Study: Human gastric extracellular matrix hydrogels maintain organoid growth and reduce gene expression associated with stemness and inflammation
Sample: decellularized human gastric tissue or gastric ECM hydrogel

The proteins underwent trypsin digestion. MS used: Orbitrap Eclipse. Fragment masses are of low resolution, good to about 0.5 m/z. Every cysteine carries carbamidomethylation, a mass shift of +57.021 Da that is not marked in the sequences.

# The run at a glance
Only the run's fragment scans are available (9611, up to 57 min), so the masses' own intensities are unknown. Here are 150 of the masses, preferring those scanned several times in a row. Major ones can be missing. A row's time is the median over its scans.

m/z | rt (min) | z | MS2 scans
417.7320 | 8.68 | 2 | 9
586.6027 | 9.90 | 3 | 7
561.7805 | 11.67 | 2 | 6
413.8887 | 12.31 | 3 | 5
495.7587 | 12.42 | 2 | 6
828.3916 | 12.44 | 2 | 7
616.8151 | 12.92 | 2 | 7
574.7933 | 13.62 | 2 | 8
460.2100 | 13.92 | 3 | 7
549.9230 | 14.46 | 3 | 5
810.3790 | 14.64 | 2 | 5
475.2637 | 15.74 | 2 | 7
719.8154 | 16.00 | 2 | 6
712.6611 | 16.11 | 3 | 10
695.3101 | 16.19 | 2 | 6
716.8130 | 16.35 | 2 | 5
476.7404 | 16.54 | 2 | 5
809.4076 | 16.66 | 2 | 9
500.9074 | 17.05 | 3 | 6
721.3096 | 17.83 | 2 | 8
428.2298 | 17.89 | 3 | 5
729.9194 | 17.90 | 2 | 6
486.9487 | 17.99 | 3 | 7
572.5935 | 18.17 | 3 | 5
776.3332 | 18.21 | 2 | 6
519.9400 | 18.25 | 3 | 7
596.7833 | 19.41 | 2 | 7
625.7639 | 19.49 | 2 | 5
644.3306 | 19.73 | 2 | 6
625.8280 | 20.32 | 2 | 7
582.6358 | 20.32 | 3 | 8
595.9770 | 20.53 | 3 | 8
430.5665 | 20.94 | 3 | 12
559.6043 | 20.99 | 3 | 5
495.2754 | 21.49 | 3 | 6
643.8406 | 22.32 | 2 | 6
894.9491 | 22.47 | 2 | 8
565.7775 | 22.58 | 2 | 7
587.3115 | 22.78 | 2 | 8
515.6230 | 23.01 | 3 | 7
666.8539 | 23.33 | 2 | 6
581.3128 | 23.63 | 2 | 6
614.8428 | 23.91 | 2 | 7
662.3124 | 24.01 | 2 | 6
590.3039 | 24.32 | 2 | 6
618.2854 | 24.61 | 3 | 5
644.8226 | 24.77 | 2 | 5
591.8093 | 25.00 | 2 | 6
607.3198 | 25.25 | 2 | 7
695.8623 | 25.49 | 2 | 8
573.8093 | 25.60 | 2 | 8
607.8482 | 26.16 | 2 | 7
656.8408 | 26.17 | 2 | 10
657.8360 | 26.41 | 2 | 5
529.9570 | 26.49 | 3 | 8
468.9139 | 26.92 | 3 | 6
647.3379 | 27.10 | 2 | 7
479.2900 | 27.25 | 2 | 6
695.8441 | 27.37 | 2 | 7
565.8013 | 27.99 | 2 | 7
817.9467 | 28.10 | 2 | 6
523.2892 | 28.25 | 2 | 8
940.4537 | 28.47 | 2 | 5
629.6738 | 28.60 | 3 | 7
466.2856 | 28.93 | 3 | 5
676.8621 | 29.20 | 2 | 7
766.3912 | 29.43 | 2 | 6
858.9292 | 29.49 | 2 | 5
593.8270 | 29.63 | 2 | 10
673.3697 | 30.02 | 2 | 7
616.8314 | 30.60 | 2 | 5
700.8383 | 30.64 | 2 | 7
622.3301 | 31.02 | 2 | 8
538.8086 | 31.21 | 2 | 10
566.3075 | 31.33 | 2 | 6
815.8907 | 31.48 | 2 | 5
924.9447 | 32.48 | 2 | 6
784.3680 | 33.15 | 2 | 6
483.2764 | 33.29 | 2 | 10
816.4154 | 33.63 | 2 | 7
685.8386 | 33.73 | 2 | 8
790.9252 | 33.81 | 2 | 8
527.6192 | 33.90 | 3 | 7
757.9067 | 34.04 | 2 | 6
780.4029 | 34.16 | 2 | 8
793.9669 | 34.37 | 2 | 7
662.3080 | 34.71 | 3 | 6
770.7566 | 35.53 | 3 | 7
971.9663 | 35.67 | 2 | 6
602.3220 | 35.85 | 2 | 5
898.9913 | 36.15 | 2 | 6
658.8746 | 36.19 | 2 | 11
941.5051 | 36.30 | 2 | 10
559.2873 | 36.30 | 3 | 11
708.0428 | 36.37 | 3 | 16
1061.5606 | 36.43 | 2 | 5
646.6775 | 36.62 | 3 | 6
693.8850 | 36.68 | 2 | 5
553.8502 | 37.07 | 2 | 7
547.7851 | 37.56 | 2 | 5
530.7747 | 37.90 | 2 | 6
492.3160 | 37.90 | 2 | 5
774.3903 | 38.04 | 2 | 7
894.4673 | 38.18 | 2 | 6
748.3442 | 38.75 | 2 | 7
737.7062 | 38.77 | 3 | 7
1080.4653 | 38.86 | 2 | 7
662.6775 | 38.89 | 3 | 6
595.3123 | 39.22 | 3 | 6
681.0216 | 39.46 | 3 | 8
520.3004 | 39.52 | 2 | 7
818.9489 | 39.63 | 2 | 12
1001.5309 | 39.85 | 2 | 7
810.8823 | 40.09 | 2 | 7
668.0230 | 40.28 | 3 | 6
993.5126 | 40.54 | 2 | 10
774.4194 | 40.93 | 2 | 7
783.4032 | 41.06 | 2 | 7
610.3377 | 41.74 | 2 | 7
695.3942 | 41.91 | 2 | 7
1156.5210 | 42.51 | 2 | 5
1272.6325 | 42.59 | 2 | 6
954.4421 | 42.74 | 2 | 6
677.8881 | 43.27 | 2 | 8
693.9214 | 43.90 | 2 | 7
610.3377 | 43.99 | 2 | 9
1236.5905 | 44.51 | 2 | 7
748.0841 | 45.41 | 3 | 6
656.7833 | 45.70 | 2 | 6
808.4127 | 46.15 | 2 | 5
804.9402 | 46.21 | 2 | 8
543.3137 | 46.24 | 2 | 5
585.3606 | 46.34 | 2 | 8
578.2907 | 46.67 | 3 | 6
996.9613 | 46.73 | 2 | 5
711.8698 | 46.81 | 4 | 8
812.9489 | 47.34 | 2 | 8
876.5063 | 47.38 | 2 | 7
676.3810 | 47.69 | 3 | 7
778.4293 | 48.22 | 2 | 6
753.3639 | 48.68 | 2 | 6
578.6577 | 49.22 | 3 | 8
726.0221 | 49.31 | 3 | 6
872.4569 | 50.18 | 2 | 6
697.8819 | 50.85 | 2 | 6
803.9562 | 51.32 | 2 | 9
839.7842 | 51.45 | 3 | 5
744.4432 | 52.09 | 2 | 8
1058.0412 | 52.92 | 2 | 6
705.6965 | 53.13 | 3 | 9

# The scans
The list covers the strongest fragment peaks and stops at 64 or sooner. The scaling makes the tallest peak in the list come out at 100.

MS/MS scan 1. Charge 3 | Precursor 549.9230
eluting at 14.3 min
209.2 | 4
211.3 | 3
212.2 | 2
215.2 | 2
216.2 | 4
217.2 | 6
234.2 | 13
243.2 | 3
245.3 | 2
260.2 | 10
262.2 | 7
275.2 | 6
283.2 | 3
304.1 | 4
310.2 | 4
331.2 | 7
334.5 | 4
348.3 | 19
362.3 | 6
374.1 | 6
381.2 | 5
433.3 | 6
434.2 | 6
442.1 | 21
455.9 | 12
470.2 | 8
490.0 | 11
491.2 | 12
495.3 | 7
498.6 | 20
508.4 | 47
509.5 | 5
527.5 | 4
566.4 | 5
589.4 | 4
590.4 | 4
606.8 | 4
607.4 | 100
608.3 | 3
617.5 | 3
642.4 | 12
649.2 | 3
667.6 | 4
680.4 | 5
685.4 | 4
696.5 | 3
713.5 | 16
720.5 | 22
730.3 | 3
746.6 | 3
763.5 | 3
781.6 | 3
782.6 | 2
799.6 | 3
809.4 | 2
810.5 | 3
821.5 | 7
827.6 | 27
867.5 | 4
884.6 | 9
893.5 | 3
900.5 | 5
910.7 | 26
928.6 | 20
Sequence: FNAHGDANTIVCNSK (99%)
Source protein: Galectin-1 (LGALS1, P09382)
Fragment annotation:
209.2 | 4 ?
211.3 | 3 ?
212.2 | 2 ?
215.2 | 2 ?
216.2 | 4 y2-H2O
217.2 | 6 y2-NH3
234.2 | 13 y2
243.2 | 3 ?
245.3 | 2 ?
260.2 | 10 ?
262.2 | 7 b2
275.2 | 6 ?
283.2 | 3 ?
304.1 | 4 ?
310.2 | 4 ?
331.2 | 7 y3-NH3
334.5 | 4 ?
348.3 | 19 y3
362.3 | 6 ?
374.1 | 6 ?
381.2 | 5 ?
433.3 | 6 ?
434.2 | 6 ?
442.1 | 21 ?
455.9 | 12 b9-H2O++
470.2 | 8 ?
490.0 | 11 ?
491.2 | 12 ?
495.3 | 7 ?
498.6 | 20 ?
508.4 | 47 y4
509.5 | 5 y4 isotope
527.5 | 4 ?
566.4 | 5 ?
589.4 | 4 y5-H2O
590.4 | 4 ?
606.8 | 4 ?
607.4 | 100 y5
608.3 | 3 y5 isotope
617.5 | 3 ?
642.4 | 12 b6
649.2 | 3 ?
667.6 | 4 ?
680.4 | 5 ?
685.4 | 4 ?
696.5 | 3 ?
713.5 | 16 b7
720.5 | 22 y6
730.3 | 3 ?
746.6 | 3 ?
763.5 | 3 ?
781.6 | 3 ?
782.6 | 2 ?
799.6 | 3 ?
809.4 | 2 ?
810.5 | 3 ?
821.5 | 7 y7
827.6 | 27 ?
867.5 | 4 ?
884.6 | 9 ?
893.5 | 3 ?
900.5 | 5 ?
910.7 | 26 ?
928.6 | 20 b9

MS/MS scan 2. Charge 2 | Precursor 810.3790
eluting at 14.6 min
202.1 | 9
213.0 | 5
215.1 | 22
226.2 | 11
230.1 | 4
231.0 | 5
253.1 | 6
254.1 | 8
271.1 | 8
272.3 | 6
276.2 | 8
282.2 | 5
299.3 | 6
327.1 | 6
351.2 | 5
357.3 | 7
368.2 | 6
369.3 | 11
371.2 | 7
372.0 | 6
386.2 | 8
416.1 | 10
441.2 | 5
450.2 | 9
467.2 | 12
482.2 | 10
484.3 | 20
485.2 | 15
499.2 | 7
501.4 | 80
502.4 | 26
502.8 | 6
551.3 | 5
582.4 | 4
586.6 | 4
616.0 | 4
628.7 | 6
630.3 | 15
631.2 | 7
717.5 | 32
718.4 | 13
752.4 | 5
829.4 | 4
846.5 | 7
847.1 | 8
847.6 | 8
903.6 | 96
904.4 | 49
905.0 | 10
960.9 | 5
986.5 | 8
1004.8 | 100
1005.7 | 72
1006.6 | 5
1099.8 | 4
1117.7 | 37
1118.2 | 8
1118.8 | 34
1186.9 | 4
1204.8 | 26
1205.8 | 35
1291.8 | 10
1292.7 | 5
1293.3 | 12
Sequence: VDNSSLTGESEPQTR (99%)
Source protein: Potassium-transporting ATPase alpha chain 1 (ATP4A, P20648) (or a close relative)
Fragment annotation:
202.1 | 9 ?
213.0 | 5 ?
215.1 | 22 b2
226.2 | 11 ?
230.1 | 4 ?
231.0 | 5 ?
253.1 | 6 ?
254.1 | 8 ?
271.1 | 8 ?
272.3 | 6 ?
276.2 | 8 y2
282.2 | 5 ?
299.3 | 6 ?
327.1 | 6 ?
351.2 | 5 ?
357.3 | 7 ?
368.2 | 6 ?
369.3 | 11 ?
371.2 | 7 ?
372.0 | 6 ?
386.2 | 8 ?
416.1 | 10 ?
441.2 | 5 ?
450.2 | 9 ?
467.2 | 12 ?
482.2 | 10 ?
484.3 | 20 ?
485.2 | 15 ?
499.2 | 7 ?
501.4 | 80 y4
502.4 | 26 y4 isotope
502.8 | 6 ?
551.3 | 5 ?
582.4 | 4 ?
586.6 | 4 ?
616.0 | 4 ?
628.7 | 6 ?
630.3 | 15 y5
631.2 | 7 y5 isotope
717.5 | 32 y6 or b7
718.4 | 13 ?
752.4 | 5 ?
829.4 | 4 y7-NH3
846.5 | 7 y7
847.1 | 8 ?
847.6 | 8 ?
903.6 | 96 y8
904.4 | 49 y8 isotope
905.0 | 10 ?
960.9 | 5 ?
986.5 | 8 ?
1004.8 | 100 y9
1005.7 | 72 y9 isotope
1006.6 | 5 ?
1099.8 | 4 y10-H2O
1117.7 | 37 y10
1118.2 | 8 ?
1118.8 | 34 ?
1186.9 | 4 ?
1204.8 | 26 y11
1205.8 | 35 ?
1291.8 | 10 y12
1292.7 | 5 y12 isotope
1293.3 | 12 ?

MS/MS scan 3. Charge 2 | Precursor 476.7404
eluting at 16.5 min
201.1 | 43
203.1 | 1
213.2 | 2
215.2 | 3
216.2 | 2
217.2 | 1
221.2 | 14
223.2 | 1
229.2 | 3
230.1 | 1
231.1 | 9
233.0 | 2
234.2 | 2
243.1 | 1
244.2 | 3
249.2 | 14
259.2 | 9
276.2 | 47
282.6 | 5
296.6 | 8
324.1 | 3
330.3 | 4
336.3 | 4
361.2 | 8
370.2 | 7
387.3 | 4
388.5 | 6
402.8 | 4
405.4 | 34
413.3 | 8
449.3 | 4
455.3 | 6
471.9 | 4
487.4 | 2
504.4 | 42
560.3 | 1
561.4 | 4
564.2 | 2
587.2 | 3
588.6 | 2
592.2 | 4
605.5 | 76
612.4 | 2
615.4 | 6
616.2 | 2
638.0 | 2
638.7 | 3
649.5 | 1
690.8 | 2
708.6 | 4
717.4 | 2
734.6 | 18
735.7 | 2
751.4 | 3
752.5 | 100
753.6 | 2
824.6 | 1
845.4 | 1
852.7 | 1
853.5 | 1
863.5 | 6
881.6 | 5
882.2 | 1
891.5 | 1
Sequence: AEFTVETR (99%)
Source protein: Filamin-A (FLNA, P21333)
Fragment annotation:
201.1 | 43 b2
203.1 | 1 ?
213.2 | 2 ?
215.2 | 3 ?
216.2 | 2 ?
217.2 | 1 ?
221.2 | 14 ?
223.2 | 1 ?
229.2 | 3 ?
230.1 | 1 ?
231.1 | 9 ?
233.0 | 2 ?
234.2 | 2 ?
243.1 | 1 ?
244.2 | 3 ?
249.2 | 14 ?
259.2 | 9 y2-NH3
276.2 | 47 y2
282.6 | 5 ?
296.6 | 8 ?
324.1 | 3 ?
330.3 | 4 b3-H2O
336.3 | 4 ?
361.2 | 8 ?
370.2 | 7 ?
387.3 | 4 y3-H2O
388.5 | 6 ?
402.8 | 4 ?
405.4 | 34 y3
413.3 | 8 ?
449.3 | 4 b4
455.3 | 6 ?
471.9 | 4 ?
487.4 | 2 ?
504.4 | 42 y4
560.3 | 1 ?
561.4 | 4 ?
564.2 | 2 ?
587.2 | 3 ?
588.6 | 2 ?
592.2 | 4 ?
605.5 | 76 y5
612.4 | 2 ?
615.4 | 6 ?
616.2 | 2 ?
638.0 | 2 ?
638.7 | 3 ?
649.5 | 1 ?
690.8 | 2 ?
708.6 | 4 ?
717.4 | 2 ?
734.6 | 18 y6-H2O
735.7 | 2 y6-H2O isotope
751.4 | 3 ?
752.5 | 100 y6
753.6 | 2 y6 isotope
824.6 | 1 ?
845.4 | 1 ?
852.7 | 1 ?
853.5 | 1 ?
863.5 | 6 y7-H2O
881.6 | 5 y7
882.2 | 1 ?
891.5 | 1 ?

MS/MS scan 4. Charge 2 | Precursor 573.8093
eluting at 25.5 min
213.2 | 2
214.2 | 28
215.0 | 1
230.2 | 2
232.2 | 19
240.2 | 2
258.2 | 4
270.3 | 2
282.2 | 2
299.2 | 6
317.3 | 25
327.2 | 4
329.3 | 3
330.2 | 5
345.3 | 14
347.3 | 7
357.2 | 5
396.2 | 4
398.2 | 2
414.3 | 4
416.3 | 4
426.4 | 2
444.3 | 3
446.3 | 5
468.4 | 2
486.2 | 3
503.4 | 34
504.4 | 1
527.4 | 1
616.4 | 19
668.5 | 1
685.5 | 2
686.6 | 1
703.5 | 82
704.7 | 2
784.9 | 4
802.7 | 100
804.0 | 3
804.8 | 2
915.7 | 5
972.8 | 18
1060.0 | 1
Sequence: SSGIVSLGVGDR (99%)
Source protein: Collagen alpha-3(VI) chain (COL6A3, P12111)
Fragment annotation:
213.2 | 2 ?
214.2 | 28 b3-H2O
215.0 | 1 ?
230.2 | 2 ?
232.2 | 19 b3
240.2 | 2 ?
258.2 | 4 ?
270.3 | 2 ?
282.2 | 2 ?
299.2 | 6 ?
317.3 | 25 a4
327.2 | 4 b4-H2O
329.3 | 3 y3-H2O
330.2 | 5 y3-NH3
345.3 | 14 b4
347.3 | 7 y3
357.2 | 5 ?
396.2 | 4 ?
398.2 | 2 ?
414.3 | 4 ?
416.3 | 4 a5
426.4 | 2 b5-H2O
444.3 | 3 b5
446.3 | 5 y4
468.4 | 2 ?
486.2 | 3 ?
503.4 | 34 y5
504.4 | 1 y5 isotope
527.4 | 1 ?
616.4 | 19 y6
668.5 | 1 ?
685.5 | 2 y7-H2O
686.6 | 1 ?
703.5 | 82 y7
704.7 | 2 y7 isotope
784.9 | 4 ?
802.7 | 100 y8
804.0 | 3 ?
804.8 | 2 ?
915.7 | 5 y9
972.8 | 18 y10 or b11
1060.0 | 1 ?

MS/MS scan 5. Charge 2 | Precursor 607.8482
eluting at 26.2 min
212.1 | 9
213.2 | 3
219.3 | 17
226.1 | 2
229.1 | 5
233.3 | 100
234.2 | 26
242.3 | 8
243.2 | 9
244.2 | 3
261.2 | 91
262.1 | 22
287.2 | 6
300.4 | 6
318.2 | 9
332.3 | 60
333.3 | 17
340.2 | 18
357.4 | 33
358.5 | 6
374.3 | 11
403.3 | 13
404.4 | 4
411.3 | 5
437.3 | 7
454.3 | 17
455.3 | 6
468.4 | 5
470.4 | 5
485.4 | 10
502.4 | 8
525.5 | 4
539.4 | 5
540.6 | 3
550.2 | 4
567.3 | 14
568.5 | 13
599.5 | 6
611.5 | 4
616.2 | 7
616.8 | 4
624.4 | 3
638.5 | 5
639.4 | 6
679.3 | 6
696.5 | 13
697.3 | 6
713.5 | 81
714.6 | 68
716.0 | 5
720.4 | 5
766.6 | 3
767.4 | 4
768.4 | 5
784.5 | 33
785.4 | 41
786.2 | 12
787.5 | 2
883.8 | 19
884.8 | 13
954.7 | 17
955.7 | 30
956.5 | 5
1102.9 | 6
Sequence: LFAVAPNQNLK (99%)
Source protein: Collagen alpha-2(VI) chain (COL6A2, P12110)
Fragment annotation:
212.1 | 9 ?
213.2 | 3 ?
219.3 | 17 ?
226.1 | 2 ?
229.1 | 5 ?
233.3 | 100 a2
234.2 | 26 ?
242.3 | 8 y2-H2O
243.2 | 9 b2-H2O
244.2 | 3 ?
261.2 | 91 b2
262.1 | 22 ?
287.2 | 6 ?
300.4 | 6 ?
318.2 | 9 ?
332.3 | 60 b3
333.3 | 17 ?
340.2 | 18 ?
357.4 | 33 y6++
358.5 | 6 ?
374.3 | 11 y3
403.3 | 13 a4
404.4 | 4 ?
411.3 | 5 ?
437.3 | 7 ?
454.3 | 17 ?
455.3 | 6 ?
468.4 | 5 ?
470.4 | 5 ?
485.4 | 10 y4-NH3
502.4 | 8 y4 or b5
525.5 | 4 ?
539.4 | 5 ?
540.6 | 3 ?
550.2 | 4 ?
567.3 | 14 ?
568.5 | 13 ?
599.5 | 6 ?
611.5 | 4 ?
616.2 | 7 ?
616.8 | 4 ?
624.4 | 3 ?
638.5 | 5 ?
639.4 | 6 ?
679.3 | 6 ?
696.5 | 13 b7-NH3 or y6-NH3
697.3 | 6 ?
713.5 | 81 y6
714.6 | 68 ?
716.0 | 5 ?
720.4 | 5 ?
766.6 | 3 ?
767.4 | 4 y7-NH3
768.4 | 5 ?
784.5 | 33 y7
785.4 | 41 ?
786.2 | 12 ?
787.5 | 2 ?
883.8 | 19 ?
884.8 | 13 ?
954.7 | 17 y9
955.7 | 30 b9
956.5 | 5 b9 isotope
1102.9 | 6 ?

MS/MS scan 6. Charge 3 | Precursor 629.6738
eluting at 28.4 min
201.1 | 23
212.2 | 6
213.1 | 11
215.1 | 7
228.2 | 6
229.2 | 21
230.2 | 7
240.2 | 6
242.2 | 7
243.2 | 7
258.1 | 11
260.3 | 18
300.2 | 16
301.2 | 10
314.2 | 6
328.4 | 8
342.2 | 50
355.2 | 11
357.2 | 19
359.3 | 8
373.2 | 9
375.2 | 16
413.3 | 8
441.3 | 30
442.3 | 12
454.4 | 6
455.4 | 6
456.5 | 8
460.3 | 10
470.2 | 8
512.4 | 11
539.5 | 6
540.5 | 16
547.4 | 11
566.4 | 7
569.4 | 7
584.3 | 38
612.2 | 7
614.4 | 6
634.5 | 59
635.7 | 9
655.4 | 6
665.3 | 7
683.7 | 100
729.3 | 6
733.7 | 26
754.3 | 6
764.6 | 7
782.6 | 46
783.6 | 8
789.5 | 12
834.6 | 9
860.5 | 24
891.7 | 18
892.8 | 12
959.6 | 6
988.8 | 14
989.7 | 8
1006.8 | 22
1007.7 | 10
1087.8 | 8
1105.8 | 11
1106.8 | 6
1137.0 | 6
Sequence: GGKPDEVVVDGTVSSTVLK (99%)
Source protein: Collagen alpha-1(XIV) chain (COL14A1, Q05707)
Fragment annotation:
201.1 | 23 ?
212.2 | 6 ?
213.1 | 11 ?
215.1 | 7 ?
228.2 | 6 b5++
229.2 | 21 ?
230.2 | 7 ?
240.2 | 6 ?
242.2 | 7 ?
243.2 | 7 ?
258.1 | 11 ?
260.3 | 18 y2
300.2 | 16 ?
301.2 | 10 ?
314.2 | 6 ?
328.4 | 8 ?
342.2 | 50 b7++
355.2 | 11 ?
357.2 | 19 ?
359.3 | 8 y3
373.2 | 9 ?
375.2 | 16 ?
413.3 | 8 ?
441.3 | 30 b9++
442.3 | 12 ?
454.4 | 6 ?
455.4 | 6 b5
456.5 | 8 ?
460.3 | 10 y4
470.2 | 8 ?
512.4 | 11 ?
539.5 | 6 ?
540.5 | 16 ?
547.4 | 11 y5
566.4 | 7 b6-H2O
569.4 | 7 ?
584.3 | 38 b6
612.2 | 7 ?
614.4 | 6 ?
634.5 | 59 y6
635.7 | 9 ?
655.4 | 6 ?
665.3 | 7 ?
683.7 | 100 b7
729.3 | 6 ?
733.7 | 26 y7
754.3 | 6 ?
764.6 | 7 b8-H2O
782.6 | 46 b8
783.6 | 8 b8 isotope
789.5 | 12 ?
834.6 | 9 y8
860.5 | 24 ?
891.7 | 18 y9
892.8 | 12 y9 isotope
959.6 | 6 ?
988.8 | 14 ?
989.7 | 8 ?
1006.8 | 22 y10
1007.7 | 10 y10 isotope
1087.8 | 8 y11-H2O
1105.8 | 11 y11
1106.8 | 6 y11 isotope
1137.0 | 6 ?

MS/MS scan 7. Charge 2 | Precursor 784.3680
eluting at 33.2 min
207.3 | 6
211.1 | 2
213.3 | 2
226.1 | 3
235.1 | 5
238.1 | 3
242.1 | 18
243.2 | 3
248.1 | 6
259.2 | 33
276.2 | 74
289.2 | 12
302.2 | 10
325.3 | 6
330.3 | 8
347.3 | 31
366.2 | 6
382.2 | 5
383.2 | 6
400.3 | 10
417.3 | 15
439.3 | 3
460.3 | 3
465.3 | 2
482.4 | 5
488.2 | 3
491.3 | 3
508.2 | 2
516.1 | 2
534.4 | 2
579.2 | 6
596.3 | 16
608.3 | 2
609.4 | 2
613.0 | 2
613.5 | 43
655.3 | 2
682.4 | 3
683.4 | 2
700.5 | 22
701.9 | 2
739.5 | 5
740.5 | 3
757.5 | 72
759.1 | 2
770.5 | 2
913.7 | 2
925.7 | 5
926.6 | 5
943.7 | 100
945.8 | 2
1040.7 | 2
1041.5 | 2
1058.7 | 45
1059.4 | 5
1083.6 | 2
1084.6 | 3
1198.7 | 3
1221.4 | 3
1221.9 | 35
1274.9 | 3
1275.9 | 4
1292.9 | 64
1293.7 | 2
Sequence: FQAYDWGSPVQNR (99%)
Source protein: Gastric triacylglycerol lipase (LIPF, P07098)
Fragment annotation:
207.3 | 6 ?
211.1 | 2 ?
213.3 | 2 ?
226.1 | 3 ?
235.1 | 5 ?
238.1 | 3 ?
242.1 | 18 ?
243.2 | 3 ?
248.1 | 6 ?
259.2 | 33 b2-NH3
276.2 | 74 b2
289.2 | 12 y2
302.2 | 10 ?
325.3 | 6 ?
330.3 | 8 b3-NH3
347.3 | 31 b3
366.2 | 6 ?
382.2 | 5 ?
383.2 | 6 ?
400.3 | 10 y3-NH3
417.3 | 15 y3
439.3 | 3 ?
460.3 | 3 ?
465.3 | 2 ?
482.4 | 5 a4
488.2 | 3 ?
491.3 | 3 ?
508.2 | 2 ?
516.1 | 2 ?
534.4 | 2 ?
579.2 | 6 ?
596.3 | 16 y5-NH3
608.3 | 2 b5-NH3
609.4 | 2 ?
613.0 | 2 ?
613.5 | 43 y5
655.3 | 2 ?
682.4 | 3 y6-H2O
683.4 | 2 ?
700.5 | 22 y6
701.9 | 2 ?
739.5 | 5 y7-H2O
740.5 | 3 ?
757.5 | 72 y7
759.1 | 2 ?
770.5 | 2 ?
913.7 | 2 ?
925.7 | 5 y8-H2O
926.6 | 5 y8-NH3
943.7 | 100 y8
945.8 | 2 ?
1040.7 | 2 y9-H2O
1041.5 | 2 ?
1058.7 | 45 y9
1059.4 | 5 ?
1083.6 | 2 ?
1084.6 | 3 ?
1198.7 | 3 ?
1221.4 | 3 ?
1221.9 | 35 y10
1274.9 | 3 ?
1275.9 | 4 ?
1292.9 | 64 y11
1293.7 | 2 y11 isotope

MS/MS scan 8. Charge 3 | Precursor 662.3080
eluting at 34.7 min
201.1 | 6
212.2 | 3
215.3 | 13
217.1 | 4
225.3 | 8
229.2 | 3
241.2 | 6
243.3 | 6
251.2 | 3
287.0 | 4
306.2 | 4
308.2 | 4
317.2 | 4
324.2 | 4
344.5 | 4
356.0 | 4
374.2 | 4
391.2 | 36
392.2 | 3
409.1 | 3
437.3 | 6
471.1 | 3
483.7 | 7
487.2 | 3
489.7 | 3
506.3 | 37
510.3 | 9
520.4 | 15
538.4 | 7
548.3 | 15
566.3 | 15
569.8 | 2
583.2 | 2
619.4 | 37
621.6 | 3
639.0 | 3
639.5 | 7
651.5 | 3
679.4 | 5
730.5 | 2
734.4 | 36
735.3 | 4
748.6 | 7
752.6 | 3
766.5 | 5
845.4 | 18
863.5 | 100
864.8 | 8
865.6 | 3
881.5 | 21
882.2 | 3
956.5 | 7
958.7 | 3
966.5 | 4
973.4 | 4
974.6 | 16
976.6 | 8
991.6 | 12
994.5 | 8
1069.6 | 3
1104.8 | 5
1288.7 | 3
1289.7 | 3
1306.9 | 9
Sequence: ELEGHISDLQEDLDSER (99%)
Source protein: Myosin-11 (MYH11, P35749)
Fragment annotation:
201.1 | 6 ?
212.2 | 3 ?
215.3 | 13 a2
217.1 | 4 ?
225.3 | 8 b2-H2O
229.2 | 3 ?
241.2 | 6 ?
243.3 | 6 b2
251.2 | 3 ?
287.0 | 4 ?
306.2 | 4 ?
308.2 | 4 ?
317.2 | 4 ?
324.2 | 4 ?
344.5 | 4 ?
356.0 | 4 ?
374.2 | 4 ?
391.2 | 36 y3
392.2 | 3 y3 isotope
409.1 | 3 ?
437.3 | 6 ?
471.1 | 3 ?
483.7 | 7 ?
487.2 | 3 ?
489.7 | 3 ?
506.3 | 37 y4
510.3 | 9 ?
520.4 | 15 ?
538.4 | 7 ?
548.3 | 15 b5-H2O
566.3 | 15 b5
569.8 | 2 ?
583.2 | 2 ?
619.4 | 37 y5
621.6 | 3 ?
639.0 | 3 ?
639.5 | 7 ?
651.5 | 3 ?
679.4 | 5 b6
730.5 | 2 ?
734.4 | 36 y6
735.3 | 4 y6 isotope
748.6 | 7 ?
752.6 | 3 ?
766.5 | 5 b7
845.4 | 18 y7-H2O
863.5 | 100 y7
864.8 | 8 ?
865.6 | 3 ?
881.5 | 21 b8
882.2 | 3 ?
956.5 | 7 ?
958.7 | 3 ?
966.5 | 4 ?
973.4 | 4 ?
974.6 | 16 ?
976.6 | 8 b9-H2O
991.6 | 12 y8
994.5 | 8 b9
1069.6 | 3 ?
1104.8 | 5 ?
1288.7 | 3 y11-H2O
1289.7 | 3 ?
1306.9 | 9 ?

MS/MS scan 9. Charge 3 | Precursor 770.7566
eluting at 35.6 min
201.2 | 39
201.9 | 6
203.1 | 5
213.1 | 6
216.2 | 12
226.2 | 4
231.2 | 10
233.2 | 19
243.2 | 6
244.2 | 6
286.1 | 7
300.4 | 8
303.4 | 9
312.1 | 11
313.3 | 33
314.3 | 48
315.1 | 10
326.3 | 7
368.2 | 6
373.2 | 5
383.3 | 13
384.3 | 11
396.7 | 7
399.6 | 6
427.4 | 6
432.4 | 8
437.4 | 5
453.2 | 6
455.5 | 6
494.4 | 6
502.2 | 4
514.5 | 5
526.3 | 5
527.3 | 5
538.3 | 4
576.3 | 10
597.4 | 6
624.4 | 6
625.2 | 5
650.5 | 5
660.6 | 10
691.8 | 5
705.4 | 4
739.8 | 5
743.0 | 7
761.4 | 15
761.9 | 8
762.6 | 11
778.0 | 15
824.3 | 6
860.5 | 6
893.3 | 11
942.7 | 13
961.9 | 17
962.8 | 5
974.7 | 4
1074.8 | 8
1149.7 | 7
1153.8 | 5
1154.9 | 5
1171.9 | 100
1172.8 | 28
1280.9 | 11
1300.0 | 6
Sequence: AELLVTEAPSKPITVTVEEQR (99%)
Source protein: Basement membrane-specific heparan sulfate proteoglycan core protein (HSPG2, P98160)
Fragment annotation:
201.2 | 39 b2
201.9 | 6 ?
203.1 | 5 ?
213.1 | 6 ?
216.2 | 12 ?
226.2 | 4 ?
231.2 | 10 ?
233.2 | 19 ?
243.2 | 6 ?
244.2 | 6 ?
286.1 | 7 ?
300.4 | 8 ?
303.4 | 9 y2
312.1 | 11 ?
313.3 | 33 ?
314.3 | 48 b3
315.1 | 10 ?
326.3 | 7 ?
368.2 | 6 ?
373.2 | 5 ?
383.3 | 13 ?
384.3 | 11 ?
396.7 | 7 ?
399.6 | 6 ?
427.4 | 6 b4
432.4 | 8 y3
437.4 | 5 ?
453.2 | 6 ?
455.5 | 6 ?
494.4 | 6 ?
502.2 | 4 ?
514.5 | 5 ?
526.3 | 5 b5
527.3 | 5 ?
538.3 | 4 ?
576.3 | 10 ?
597.4 | 6 ?
624.4 | 6 ?
625.2 | 5 ?
650.5 | 5 y11++
660.6 | 10 y5
691.8 | 5 ?
705.4 | 4 ?
739.8 | 5 ?
743.0 | 7 ?
761.4 | 15 y6
761.9 | 8 ?
762.6 | 11 ?
778.0 | 15 y14++
824.3 | 6 ?
860.5 | 6 ?
893.3 | 11 y16++
942.7 | 13 y17++
961.9 | 17 y8
962.8 | 5 y8 isotope
974.7 | 4 ?
1074.8 | 8 y9
1149.7 | 7 ?
1153.8 | 5 y10-H2O
1154.9 | 5 ?
1171.9 | 100 y10
1172.8 | 28 y10 isotope
1280.9 | 11 ?
1300.0 | 6 y11

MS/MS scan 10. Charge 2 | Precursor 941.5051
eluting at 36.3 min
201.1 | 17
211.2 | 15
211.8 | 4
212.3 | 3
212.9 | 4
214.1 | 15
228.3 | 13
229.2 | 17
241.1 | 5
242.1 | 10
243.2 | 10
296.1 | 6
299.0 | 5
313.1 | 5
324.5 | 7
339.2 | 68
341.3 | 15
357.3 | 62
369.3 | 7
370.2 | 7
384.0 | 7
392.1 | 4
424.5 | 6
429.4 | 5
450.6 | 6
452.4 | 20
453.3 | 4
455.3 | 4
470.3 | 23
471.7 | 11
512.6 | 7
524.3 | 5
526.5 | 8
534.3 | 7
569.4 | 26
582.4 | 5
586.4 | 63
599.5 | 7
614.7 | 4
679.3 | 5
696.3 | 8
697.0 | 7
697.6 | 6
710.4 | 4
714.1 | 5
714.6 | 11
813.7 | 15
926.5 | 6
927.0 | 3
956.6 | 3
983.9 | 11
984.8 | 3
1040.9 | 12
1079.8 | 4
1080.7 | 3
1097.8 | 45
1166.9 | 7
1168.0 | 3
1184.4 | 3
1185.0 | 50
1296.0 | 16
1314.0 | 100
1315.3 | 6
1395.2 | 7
Sequence: DIKLENLMLDKDGHIK (45%) / DLKLENLMLDKDGHIK (45%)
These differ only by I and L, which have the same mass.
Source protein: RAC-beta serine/threonine-protein kinase (AKT2, P31751) (or a close relative)
Fragment annotation, taking the likeliest candidate:
201.1 | 17 a2
211.2 | 15 b2-H2O
211.8 | 4 ?
212.3 | 3 ?
212.9 | 4 ?
214.1 | 15 ?
228.3 | 13 ?
229.2 | 17 b2
241.1 | 5 ?
242.1 | 10 ?
243.2 | 10 ?
296.1 | 6 ?
299.0 | 5 ?
313.1 | 5 ?
324.5 | 7 ?
339.2 | 68 b3-H2O
341.3 | 15 ?
357.3 | 62 b3
369.3 | 7 ?
370.2 | 7 ?
384.0 | 7 ?
392.1 | 4 ?
424.5 | 6 ?
429.4 | 5 ?
450.6 | 6 ?
452.4 | 20 b4-H2O
453.3 | 4 ?
455.3 | 4 ?
470.3 | 23 b4
471.7 | 11 ?
512.6 | 7 ?
524.3 | 5 ?
526.5 | 8 ?
534.3 | 7 ?
569.4 | 26 y5
582.4 | 5 b5-NH3
586.4 | 63 ?
599.5 | 7 b5
614.7 | 4 ?
679.3 | 5 ?
696.3 | 8 b6-NH3
697.0 | 7 ?
697.6 | 6 ?
710.4 | 4 ?
714.1 | 5 ?
714.6 | 11 ?
813.7 | 15 ?
926.5 | 6 ?
927.0 | 3 ?
956.6 | 3 ?
983.9 | 11 ?
984.8 | 3 ?
1040.9 | 12 ?
1079.8 | 4 ?
1080.7 | 3 ?
1097.8 | 45 ?
1166.9 | 7 ?
1168.0 | 3 ?
1184.4 | 3 ?
1185.0 | 50 ?
1296.0 | 16 ?
1314.0 | 100 ?
1315.3 | 6 ?
1395.2 | 7 ?

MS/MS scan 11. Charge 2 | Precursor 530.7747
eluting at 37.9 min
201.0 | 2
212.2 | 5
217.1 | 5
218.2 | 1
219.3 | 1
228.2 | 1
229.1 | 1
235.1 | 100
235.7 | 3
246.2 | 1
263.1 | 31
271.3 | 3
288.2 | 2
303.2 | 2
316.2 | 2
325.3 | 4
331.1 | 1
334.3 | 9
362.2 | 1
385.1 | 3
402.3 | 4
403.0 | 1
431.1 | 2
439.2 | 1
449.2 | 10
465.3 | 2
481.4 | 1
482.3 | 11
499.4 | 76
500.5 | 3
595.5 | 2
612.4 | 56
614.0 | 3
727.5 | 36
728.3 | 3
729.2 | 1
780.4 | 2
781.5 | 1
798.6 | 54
Sequence: DFADIPNLR (99%)
Source protein: Mimecan (OGN, P20774)
Fragment annotation:
201.0 | 2 ?
212.2 | 5 ?
217.1 | 5 ?
218.2 | 1 ?
219.3 | 1 ?
228.2 | 1 ?
229.1 | 1 ?
235.1 | 100 a2
235.7 | 3 ?
246.2 | 1 ?
263.1 | 31 b2
271.3 | 3 y2-NH3
288.2 | 2 y2
303.2 | 2 ?
316.2 | 2 b3-H2O
325.3 | 4 ?
331.1 | 1 ?
334.3 | 9 b3
362.2 | 1 ?
385.1 | 3 ?
402.3 | 4 y3
403.0 | 1 ?
431.1 | 2 ?
439.2 | 1 ?
449.2 | 10 b4
465.3 | 2 ?
481.4 | 1 ?
482.3 | 11 y4-NH3
499.4 | 76 y4
500.5 | 3 y4 isotope
595.5 | 2 y5-NH3
612.4 | 56 y5
614.0 | 3 ?
727.5 | 36 y6
728.3 | 3 ?
729.2 | 1 ?
780.4 | 2 ?
781.5 | 1 ?
798.6 | 54 y7

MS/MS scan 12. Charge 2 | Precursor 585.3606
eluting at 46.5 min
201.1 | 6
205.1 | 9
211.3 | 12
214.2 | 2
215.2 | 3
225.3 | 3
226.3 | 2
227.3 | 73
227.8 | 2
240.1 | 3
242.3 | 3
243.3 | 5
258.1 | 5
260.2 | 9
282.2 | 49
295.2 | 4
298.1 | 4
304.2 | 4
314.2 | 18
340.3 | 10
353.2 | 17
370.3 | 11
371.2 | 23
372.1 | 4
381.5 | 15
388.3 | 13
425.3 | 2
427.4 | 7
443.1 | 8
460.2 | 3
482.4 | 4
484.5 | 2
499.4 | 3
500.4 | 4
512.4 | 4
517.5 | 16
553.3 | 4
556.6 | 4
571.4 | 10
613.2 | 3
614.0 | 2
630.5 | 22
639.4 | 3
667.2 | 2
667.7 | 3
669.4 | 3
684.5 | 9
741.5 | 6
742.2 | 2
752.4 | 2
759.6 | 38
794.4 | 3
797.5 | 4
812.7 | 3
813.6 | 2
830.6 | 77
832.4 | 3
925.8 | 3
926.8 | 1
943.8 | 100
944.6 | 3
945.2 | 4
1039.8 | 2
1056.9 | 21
Sequence: ILLAELEQLK (99%)
Source protein: Vimentin (VIM, P08670)
Fragment annotation:
201.1 | 6 ?
205.1 | 9 ?
211.3 | 12 ?
214.2 | 2 ?
215.2 | 3 ?
225.3 | 3 ?
226.3 | 2 ?
227.3 | 73 b2
227.8 | 2 ?
240.1 | 3 ?
242.3 | 3 y2-H2O
243.3 | 5 y2-NH3
258.1 | 5 ?
260.2 | 9 y2
282.2 | 49 ?
295.2 | 4 ?
298.1 | 4 ?
304.2 | 4 ?
314.2 | 18 ?
340.3 | 10 b3
353.2 | 17 ?
370.3 | 11 y3-H2O
371.2 | 23 y3-NH3 or y6-H2O++
372.1 | 4 ?
381.5 | 15 ?
388.3 | 13 y3
425.3 | 2 ?
427.4 | 7 ?
443.1 | 8 ?
460.2 | 3 ?
482.4 | 4 ?
484.5 | 2 ?
499.4 | 3 y4-H2O
500.4 | 4 y4-NH3
512.4 | 4 ?
517.5 | 16 y4
553.3 | 4 ?
556.6 | 4 ?
571.4 | 10 ?
613.2 | 3 ?
614.0 | 2 ?
630.5 | 22 y5
639.4 | 3 ?
667.2 | 2 ?
667.7 | 3 ?
669.4 | 3 ?
684.5 | 9 ?
741.5 | 6 y6-H2O
742.2 | 2 ?
752.4 | 2 ?
759.6 | 38 y6
794.4 | 3 ?
797.5 | 4 ?
812.7 | 3 y7-H2O
813.6 | 2 ?
830.6 | 77 y7
832.4 | 3 ?
925.8 | 3 y8-H2O
926.8 | 1 ?
943.8 | 100 y8
944.6 | 3 y8 isotope
945.2 | 4 ?
1039.8 | 2 y9-NH3
1056.9 | 21 y9

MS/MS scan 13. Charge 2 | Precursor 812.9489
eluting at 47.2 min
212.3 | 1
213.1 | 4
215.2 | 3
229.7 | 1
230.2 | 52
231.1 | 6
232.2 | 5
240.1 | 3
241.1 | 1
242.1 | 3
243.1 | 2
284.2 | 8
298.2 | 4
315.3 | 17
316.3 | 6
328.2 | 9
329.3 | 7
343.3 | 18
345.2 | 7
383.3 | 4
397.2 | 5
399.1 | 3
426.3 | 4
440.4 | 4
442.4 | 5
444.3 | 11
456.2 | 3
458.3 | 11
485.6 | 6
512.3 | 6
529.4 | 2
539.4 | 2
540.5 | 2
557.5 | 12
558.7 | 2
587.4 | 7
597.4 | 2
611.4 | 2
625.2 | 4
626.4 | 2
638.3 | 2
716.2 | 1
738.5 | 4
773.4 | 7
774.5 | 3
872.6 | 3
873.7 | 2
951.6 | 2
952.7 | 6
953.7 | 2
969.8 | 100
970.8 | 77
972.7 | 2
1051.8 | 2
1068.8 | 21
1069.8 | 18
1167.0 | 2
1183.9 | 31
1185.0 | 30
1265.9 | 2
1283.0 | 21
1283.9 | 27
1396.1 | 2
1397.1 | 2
Sequence: TGAIVDVPVGEELLGR (99%)
Source protein: ATP synthase F(1) complex subunit alpha, mitochondrial (ATP5F1A, P25705)
Fragment annotation:
212.3 | 1 b3-H2O
213.1 | 4 ?
215.2 | 3 y2-NH3
229.7 | 1 ?
230.2 | 52 b3
231.1 | 6 ?
232.2 | 5 ?
240.1 | 3 ?
241.1 | 1 ?
242.1 | 3 ?
243.1 | 2 ?
284.2 | 8 ?
298.2 | 4 ?
315.3 | 17 a4
316.3 | 6 ?
328.2 | 9 y3-NH3
329.3 | 7 ?
343.3 | 18 b4
345.2 | 7 y3
383.3 | 4 ?
397.2 | 5 ?
399.1 | 3 ?
426.3 | 4 ?
440.4 | 4 y4-H2O
442.4 | 5 b5
444.3 | 11 ?
456.2 | 3 ?
458.3 | 11 y4
485.6 | 6 y9++
512.3 | 6 ?
529.4 | 2 ?
539.4 | 2 b6-H2O
540.5 | 2 ?
557.5 | 12 b6
558.7 | 2 ?
587.4 | 7 y5
597.4 | 2 ?
611.4 | 2 ?
625.2 | 4 ?
626.4 | 2 ?
638.3 | 2 ?
716.2 | 1 ?
738.5 | 4 ?
773.4 | 7 y7
774.5 | 3 y7 isotope
872.6 | 3 y8
873.7 | 2 ?
951.6 | 2 y9-H2O
952.7 | 6 y9-NH3
953.7 | 2 y9-NH3 isotope
969.8 | 100 y9
970.8 | 77 y9 isotope
972.7 | 2 ?
1051.8 | 2 ?
1068.8 | 21 y10
1069.8 | 18 y10 isotope
1167.0 | 2 ?
1183.9 | 31 y11
1185.0 | 30 ?
1265.9 | 2 ?
1283.0 | 21 y12
1283.9 | 27 ?
1396.1 | 2 ?
1397.1 | 2 ?

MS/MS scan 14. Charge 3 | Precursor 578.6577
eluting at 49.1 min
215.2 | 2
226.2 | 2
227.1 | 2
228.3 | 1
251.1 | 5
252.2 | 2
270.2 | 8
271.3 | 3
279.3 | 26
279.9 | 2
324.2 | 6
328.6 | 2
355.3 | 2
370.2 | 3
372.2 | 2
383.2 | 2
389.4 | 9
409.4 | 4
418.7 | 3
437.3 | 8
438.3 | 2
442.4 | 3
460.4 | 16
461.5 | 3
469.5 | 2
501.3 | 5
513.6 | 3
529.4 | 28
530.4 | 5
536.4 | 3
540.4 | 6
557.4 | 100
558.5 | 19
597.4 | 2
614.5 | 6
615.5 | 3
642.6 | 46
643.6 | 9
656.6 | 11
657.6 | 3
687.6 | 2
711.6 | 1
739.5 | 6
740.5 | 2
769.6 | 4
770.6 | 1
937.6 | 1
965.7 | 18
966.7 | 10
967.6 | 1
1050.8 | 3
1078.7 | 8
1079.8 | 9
Sequence: DYLHLPPEIVPATLR (99%)
Source protein: Small ribosomal subunit protein eS10 (RPS10, P46783)
Fragment annotation:
215.2 | 2 ?
226.2 | 2 ?
227.1 | 2 ?
228.3 | 1 ?
251.1 | 5 ?
252.2 | 2 ?
270.2 | 8 ?
271.3 | 3 ?
279.3 | 26 b2 or y5++
279.9 | 2 ?
324.2 | 6 ?
328.6 | 2 ?
355.3 | 2 ?
370.2 | 3 ?
372.2 | 2 ?
383.2 | 2 ?
389.4 | 9 y3
409.4 | 4 ?
418.7 | 3 ?
437.3 | 8 ?
438.3 | 2 ?
442.4 | 3 y4-H2O
460.4 | 16 y4
461.5 | 3 y4 isotope
469.5 | 2 ?
501.3 | 5 ?
513.6 | 3 ?
529.4 | 28 b4
530.4 | 5 b4 isotope
536.4 | 3 ?
540.4 | 6 ?
557.4 | 100 y5
558.5 | 19 y5 isotope
597.4 | 2 ?
614.5 | 6 a5
615.5 | 3 ?
642.6 | 46 b5
643.6 | 9 b5 isotope
656.6 | 11 y6
657.6 | 3 y6 isotope
687.6 | 2 ?
711.6 | 1 ?
739.5 | 6 b6
740.5 | 2 b6 isotope
769.6 | 4 y7
770.6 | 1 y7 isotope
937.6 | 1 ?
965.7 | 18 b8
966.7 | 10 b8 isotope
967.6 | 1 ?
1050.8 | 3 ?
1078.7 | 8 b9
1079.8 | 9 ?

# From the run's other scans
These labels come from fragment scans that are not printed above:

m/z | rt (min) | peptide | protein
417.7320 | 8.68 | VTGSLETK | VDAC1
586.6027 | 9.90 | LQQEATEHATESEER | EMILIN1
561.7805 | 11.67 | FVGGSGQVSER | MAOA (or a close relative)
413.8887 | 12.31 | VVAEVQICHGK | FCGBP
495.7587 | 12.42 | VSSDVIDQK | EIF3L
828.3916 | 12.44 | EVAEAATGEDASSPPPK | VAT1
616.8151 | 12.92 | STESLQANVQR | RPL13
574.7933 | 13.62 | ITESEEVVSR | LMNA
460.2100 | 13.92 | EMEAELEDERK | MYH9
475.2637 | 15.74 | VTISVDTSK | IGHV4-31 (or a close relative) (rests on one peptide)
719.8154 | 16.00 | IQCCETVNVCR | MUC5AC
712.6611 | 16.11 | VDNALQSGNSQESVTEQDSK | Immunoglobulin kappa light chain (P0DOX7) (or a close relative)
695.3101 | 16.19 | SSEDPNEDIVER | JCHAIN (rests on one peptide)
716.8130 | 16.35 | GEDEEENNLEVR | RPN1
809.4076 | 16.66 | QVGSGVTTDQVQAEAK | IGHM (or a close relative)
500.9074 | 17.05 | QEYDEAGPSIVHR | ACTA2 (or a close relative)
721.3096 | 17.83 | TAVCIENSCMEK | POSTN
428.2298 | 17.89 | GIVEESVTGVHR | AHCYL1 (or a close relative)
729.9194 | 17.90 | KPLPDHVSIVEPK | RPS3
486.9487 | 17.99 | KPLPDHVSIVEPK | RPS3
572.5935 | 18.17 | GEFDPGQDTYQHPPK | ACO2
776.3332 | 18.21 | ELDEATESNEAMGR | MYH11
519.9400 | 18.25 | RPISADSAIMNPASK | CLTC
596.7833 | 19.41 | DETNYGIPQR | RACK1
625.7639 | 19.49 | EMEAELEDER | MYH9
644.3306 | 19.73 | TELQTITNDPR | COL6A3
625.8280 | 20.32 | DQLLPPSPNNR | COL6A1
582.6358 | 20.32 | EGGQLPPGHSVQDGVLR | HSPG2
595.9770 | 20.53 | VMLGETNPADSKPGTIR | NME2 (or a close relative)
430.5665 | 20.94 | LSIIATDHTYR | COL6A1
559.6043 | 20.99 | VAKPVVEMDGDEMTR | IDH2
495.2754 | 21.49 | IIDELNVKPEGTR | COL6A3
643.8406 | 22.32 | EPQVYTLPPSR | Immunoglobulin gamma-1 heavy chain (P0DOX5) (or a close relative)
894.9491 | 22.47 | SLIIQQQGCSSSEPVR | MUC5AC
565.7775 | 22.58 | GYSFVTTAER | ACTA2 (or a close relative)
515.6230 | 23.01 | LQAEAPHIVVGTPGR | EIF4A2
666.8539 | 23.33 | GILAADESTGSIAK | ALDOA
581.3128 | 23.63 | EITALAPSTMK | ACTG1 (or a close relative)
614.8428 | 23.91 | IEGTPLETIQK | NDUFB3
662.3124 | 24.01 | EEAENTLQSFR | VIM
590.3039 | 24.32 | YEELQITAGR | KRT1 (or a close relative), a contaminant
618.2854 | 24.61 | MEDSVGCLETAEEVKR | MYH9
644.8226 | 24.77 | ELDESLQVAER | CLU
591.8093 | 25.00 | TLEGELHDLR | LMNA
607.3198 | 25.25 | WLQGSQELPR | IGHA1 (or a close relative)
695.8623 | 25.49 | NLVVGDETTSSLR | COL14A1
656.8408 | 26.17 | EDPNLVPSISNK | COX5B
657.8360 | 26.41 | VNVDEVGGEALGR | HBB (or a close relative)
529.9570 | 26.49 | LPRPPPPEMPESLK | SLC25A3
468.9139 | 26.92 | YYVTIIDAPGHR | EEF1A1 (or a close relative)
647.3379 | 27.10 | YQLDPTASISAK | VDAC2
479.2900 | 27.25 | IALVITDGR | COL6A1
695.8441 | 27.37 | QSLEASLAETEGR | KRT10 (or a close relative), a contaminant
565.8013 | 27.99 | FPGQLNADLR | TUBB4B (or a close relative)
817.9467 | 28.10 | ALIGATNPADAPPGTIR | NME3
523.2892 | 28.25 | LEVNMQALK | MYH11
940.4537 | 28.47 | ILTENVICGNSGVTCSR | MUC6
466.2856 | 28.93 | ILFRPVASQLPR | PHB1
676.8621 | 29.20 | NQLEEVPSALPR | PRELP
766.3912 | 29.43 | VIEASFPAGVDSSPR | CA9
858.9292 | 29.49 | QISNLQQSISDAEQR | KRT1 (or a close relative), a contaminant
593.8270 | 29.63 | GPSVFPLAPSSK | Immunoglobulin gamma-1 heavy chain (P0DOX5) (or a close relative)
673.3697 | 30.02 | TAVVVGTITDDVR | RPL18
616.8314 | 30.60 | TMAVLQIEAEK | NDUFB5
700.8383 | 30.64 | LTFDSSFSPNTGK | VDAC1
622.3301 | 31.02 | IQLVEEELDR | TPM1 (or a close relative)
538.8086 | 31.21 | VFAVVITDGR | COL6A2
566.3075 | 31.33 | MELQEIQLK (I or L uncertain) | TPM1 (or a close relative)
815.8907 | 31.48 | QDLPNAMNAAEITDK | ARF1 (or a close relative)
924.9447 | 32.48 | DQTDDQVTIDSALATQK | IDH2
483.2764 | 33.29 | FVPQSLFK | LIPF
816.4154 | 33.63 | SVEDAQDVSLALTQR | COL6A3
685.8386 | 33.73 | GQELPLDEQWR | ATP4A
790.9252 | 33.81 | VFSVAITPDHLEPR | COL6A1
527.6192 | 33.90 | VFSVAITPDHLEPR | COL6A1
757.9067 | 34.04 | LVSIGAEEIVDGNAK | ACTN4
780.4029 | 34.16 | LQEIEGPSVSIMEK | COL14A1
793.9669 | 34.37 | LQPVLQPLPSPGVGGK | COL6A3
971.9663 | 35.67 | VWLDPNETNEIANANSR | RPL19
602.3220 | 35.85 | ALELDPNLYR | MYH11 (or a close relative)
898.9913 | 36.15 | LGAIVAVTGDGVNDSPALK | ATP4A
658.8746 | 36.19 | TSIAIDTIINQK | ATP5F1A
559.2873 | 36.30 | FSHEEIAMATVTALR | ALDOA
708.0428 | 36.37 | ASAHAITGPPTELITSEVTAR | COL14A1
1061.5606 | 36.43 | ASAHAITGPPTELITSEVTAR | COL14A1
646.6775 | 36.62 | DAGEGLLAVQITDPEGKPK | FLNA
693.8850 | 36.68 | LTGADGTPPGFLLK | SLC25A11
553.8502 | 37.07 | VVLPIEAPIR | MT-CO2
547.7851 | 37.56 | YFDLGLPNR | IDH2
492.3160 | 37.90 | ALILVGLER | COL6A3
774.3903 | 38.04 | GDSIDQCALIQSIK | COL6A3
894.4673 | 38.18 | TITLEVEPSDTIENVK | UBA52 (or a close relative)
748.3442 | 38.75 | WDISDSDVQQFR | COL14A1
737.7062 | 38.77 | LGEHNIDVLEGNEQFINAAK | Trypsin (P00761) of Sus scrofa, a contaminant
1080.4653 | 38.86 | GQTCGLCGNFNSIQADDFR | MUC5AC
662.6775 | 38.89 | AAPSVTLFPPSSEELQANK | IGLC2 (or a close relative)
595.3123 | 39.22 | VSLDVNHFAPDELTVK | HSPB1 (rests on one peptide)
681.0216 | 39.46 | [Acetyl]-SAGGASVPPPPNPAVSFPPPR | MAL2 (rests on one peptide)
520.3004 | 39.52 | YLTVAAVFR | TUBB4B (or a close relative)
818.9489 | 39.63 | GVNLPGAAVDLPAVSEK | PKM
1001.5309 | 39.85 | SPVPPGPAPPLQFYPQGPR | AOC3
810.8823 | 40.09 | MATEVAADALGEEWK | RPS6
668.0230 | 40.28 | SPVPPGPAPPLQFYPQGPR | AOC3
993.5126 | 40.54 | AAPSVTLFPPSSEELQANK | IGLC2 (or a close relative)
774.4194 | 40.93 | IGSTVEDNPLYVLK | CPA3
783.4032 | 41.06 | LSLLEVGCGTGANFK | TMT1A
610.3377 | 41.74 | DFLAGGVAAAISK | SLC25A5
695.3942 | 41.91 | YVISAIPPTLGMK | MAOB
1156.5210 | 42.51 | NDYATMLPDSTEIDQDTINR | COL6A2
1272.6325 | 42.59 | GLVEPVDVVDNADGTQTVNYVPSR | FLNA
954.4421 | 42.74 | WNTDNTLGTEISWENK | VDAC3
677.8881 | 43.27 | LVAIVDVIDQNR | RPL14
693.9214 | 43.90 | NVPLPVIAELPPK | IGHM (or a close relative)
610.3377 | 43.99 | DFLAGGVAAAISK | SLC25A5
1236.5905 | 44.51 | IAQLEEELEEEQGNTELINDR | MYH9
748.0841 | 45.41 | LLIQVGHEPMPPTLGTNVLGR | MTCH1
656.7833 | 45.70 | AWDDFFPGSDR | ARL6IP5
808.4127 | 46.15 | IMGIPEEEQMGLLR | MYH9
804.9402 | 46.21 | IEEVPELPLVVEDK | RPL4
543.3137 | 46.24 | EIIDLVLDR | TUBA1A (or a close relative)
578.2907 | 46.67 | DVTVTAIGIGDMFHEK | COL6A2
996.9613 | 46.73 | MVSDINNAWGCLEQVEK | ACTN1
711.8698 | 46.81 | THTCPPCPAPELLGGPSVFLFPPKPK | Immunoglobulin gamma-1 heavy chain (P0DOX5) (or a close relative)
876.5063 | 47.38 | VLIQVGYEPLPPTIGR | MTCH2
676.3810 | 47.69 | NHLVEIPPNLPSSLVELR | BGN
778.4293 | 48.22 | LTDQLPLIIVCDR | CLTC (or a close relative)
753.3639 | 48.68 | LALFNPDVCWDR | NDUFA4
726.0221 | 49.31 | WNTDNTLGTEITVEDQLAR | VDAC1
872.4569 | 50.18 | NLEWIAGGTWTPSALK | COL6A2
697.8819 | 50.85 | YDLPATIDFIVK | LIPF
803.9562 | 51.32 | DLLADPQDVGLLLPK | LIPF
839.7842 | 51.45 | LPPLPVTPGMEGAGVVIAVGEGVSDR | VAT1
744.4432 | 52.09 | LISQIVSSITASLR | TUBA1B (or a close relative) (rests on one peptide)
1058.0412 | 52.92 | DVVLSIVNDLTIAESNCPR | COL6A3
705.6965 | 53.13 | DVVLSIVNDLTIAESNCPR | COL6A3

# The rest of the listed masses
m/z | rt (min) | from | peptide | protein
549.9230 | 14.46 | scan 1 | FNAHGDANTIVCNSK | LGALS1
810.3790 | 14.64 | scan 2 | VDNSSLTGESEPQTR | ATP4A (or a close relative)
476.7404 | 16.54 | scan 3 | AEFTVETR | FLNA
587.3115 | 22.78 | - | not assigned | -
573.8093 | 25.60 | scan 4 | SSGIVSLGVGDR | COL6A3
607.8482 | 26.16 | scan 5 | LFAVAPNQNLK | COL6A2
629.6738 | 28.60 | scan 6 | GGKPDEVVVDGTVSSTVLK | COL14A1
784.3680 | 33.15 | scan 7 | FQAYDWGSPVQNR | LIPF
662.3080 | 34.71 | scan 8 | ELEGHISDLQEDLDSER | MYH11
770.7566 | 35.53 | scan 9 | AELLVTEAPSKPITVTVEEQR | HSPG2
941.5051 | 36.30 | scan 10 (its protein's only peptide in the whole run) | DIKLENLMLDKDGHIK (I or L uncertain) | AKT2 (or a close relative) (rests on one peptide)
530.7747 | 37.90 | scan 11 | DFADIPNLR | OGN
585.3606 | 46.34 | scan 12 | ILLAELEQLK | VIM
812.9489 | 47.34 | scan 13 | TGAIVDVPVGEELLGR | ATP5F1A
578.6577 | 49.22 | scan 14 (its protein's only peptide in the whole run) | DYLHLPPEIVPATLR | RPS10 (rests on one peptide)

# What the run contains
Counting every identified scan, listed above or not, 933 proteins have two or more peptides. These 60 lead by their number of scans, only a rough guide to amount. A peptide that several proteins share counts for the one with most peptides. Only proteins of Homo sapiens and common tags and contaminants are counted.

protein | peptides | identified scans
Myosin-11 (MYH11, P35749) | 69 | 198
Mucin-5AC (MUC5AC, P98088) | 58 | 180
Myosin-9 (MYH9, P35579) | 58 | 161
Collagen alpha-3(VI) chain (COL6A3, P12111) | 41 | 139
Filamin-A (FLNA, P21333) | 55 | 136
Collagen alpha-1(XIV) chain (COL14A1, Q05707) | 23 | 100
Basement membrane-specific heparan sulfate proteoglycan core protein (HSPG2, P98160) | 43 | 88
Non-selective voltage-gated ion channel VDAC1 (VDAC1, P21796) | 11 | 86
Spectrin alpha chain, non-erythrocytic 1 (SPTAN1, Q13813) | 43 | 80
Potassium-transporting ATPase alpha chain 1 (ATP4A, P20648) | 24 | 79
Collagen alpha-1(VI) chain (COL6A1, P12109) | 17 | 78
Myoferlin (MYOF, Q9NZM1) | 32 | 64
Isocitrate dehydrogenase [NADP], mitochondrial (IDH2, P48735) | 15 | 63
Collagen alpha-2(VI) chain (COL6A2, P12110) | 13 | 53
Immunoglobulin gamma-1 heavy chain (P0DOX5) (or a close relative) | 11 | 52
Immunoglobulin heavy constant mu (IGHM, P01871) | 9 | 52
Keratin, type II cytoskeletal 1 (KRT1, P04264), a common contaminant | 17 | 51
Pyruvate kinase PKM (PKM, P14618) | 14 | 51
Prelamin-A/C (LMNA, P02545) | 22 | 50
Clathrin heavy chain 1 (CLTC, Q00610) | 19 | 47
Tenascin-X (TNXB, P22105) | 31 | 46
Vimentin (VIM, P08670) | 19 | 45
Annexin A6 (ANXA6, P08133) | 17 | 45
Actin, cytoplasmic 2 (ACTG1, P63261) | 11 | 45
Fructose-bisphosphate aldolase A (ALDOA, P04075) | 10 | 42
Cytoplasmic dynein 1 heavy chain 1 (DYNC1H1, Q14204) | 30 | 40
Fibronectin (FN1, P02751) | 20 | 40
Tubulin beta-4B chain (TUBB4B, P68371) (or a close relative) | 11 | 40
Keratin, type I cytoskeletal 10 (KRT10, P13645), a common contaminant | 19 | 39
Tropomyosin alpha-1 chain (TPM1, P09493) | 12 | 39
Gastric triacylglycerol lipase (LIPF, P07098) | 6 | 39
Periostin (POSTN, Q15063) | 15 | 38
ATP synthase F(1) complex subunit beta, mitochondrial (ATP5F1B, P06576) | 12 | 37
ATP synthase F(1) complex subunit alpha, mitochondrial (ATP5F1A, P25705) | 12 | 36
Albumin (ALB, P02768) | 13 | 35
Immunoglobulin kappa light chain (P0DOX7) (or a close relative) | 3 | 35
Spectrin beta chain, non-erythrocytic 1 (SPTBN1, Q01082) | 27 | 34
Myosin-14 (MYH14, Q7Z406) | 25 | 34
Laminin subunit alpha-5 (LAMA5, O15230) | 17 | 34
Endoplasmin (HSP90B1, P14625) | 17 | 34
Keratin, type I cytoskeletal 18 (KRT18, P05783) | 14 | 34
Immunoglobulin lambda constant 2 (IGLC2, P0DOY2) (or a close relative) | 2 | 33
Alpha-actinin-1 (ACTN1, P12814) | 17 | 30
Dolichyl-diphosphooligosaccharide--protein glycosyltransferase subunit 1 (RPN1, P04843) | 16 | 30
Prohibitin-2 (PHB2, Q99623) | 7 | 30
Keratin, type II cytoskeletal 2 epidermal (KRT2, P35908), a common contaminant | 16 | 29
EMILIN-1 (EMILIN1, Q9Y6C2) | 13 | 29
Calnexin (CANX, P27824) | 10 | 29
Ras GTPase-activating-like protein IQGAP2 (IQGAP2, Q13576) | 19 | 28
Fibrillin-1 (FBN1, P35555) | 17 | 28
Tubulin alpha-1A chain (TUBA1A, Q71U36) (or a close relative) | 9 | 28
ADP/ATP translocase 2 (SLC25A5, P05141) | 7 | 28
Succinate dehydrogenase [ubiquinone] flavoprotein subunit, mitochondrial (SDHA, P31040) | 15 | 27
Small ribosomal subunit protein uS3 (RPS3, P23396) | 9 | 27
Alpha-actinin-4 (ACTN4, O43707) | 12 | 26
Dolichyl-diphosphooligosaccharide--protein glycosyltransferase subunit 2 (RPN2, P04844) | 10 | 26
Amine oxidase [flavin-containing] A (MAOA, P21397) | 8 | 26
Vinculin (VCL, P18206) | 20 | 25
Filamin-B (FLNB, O75369) | 19 | 25
Major vault protein (MVP, Q14764) | 17 | 25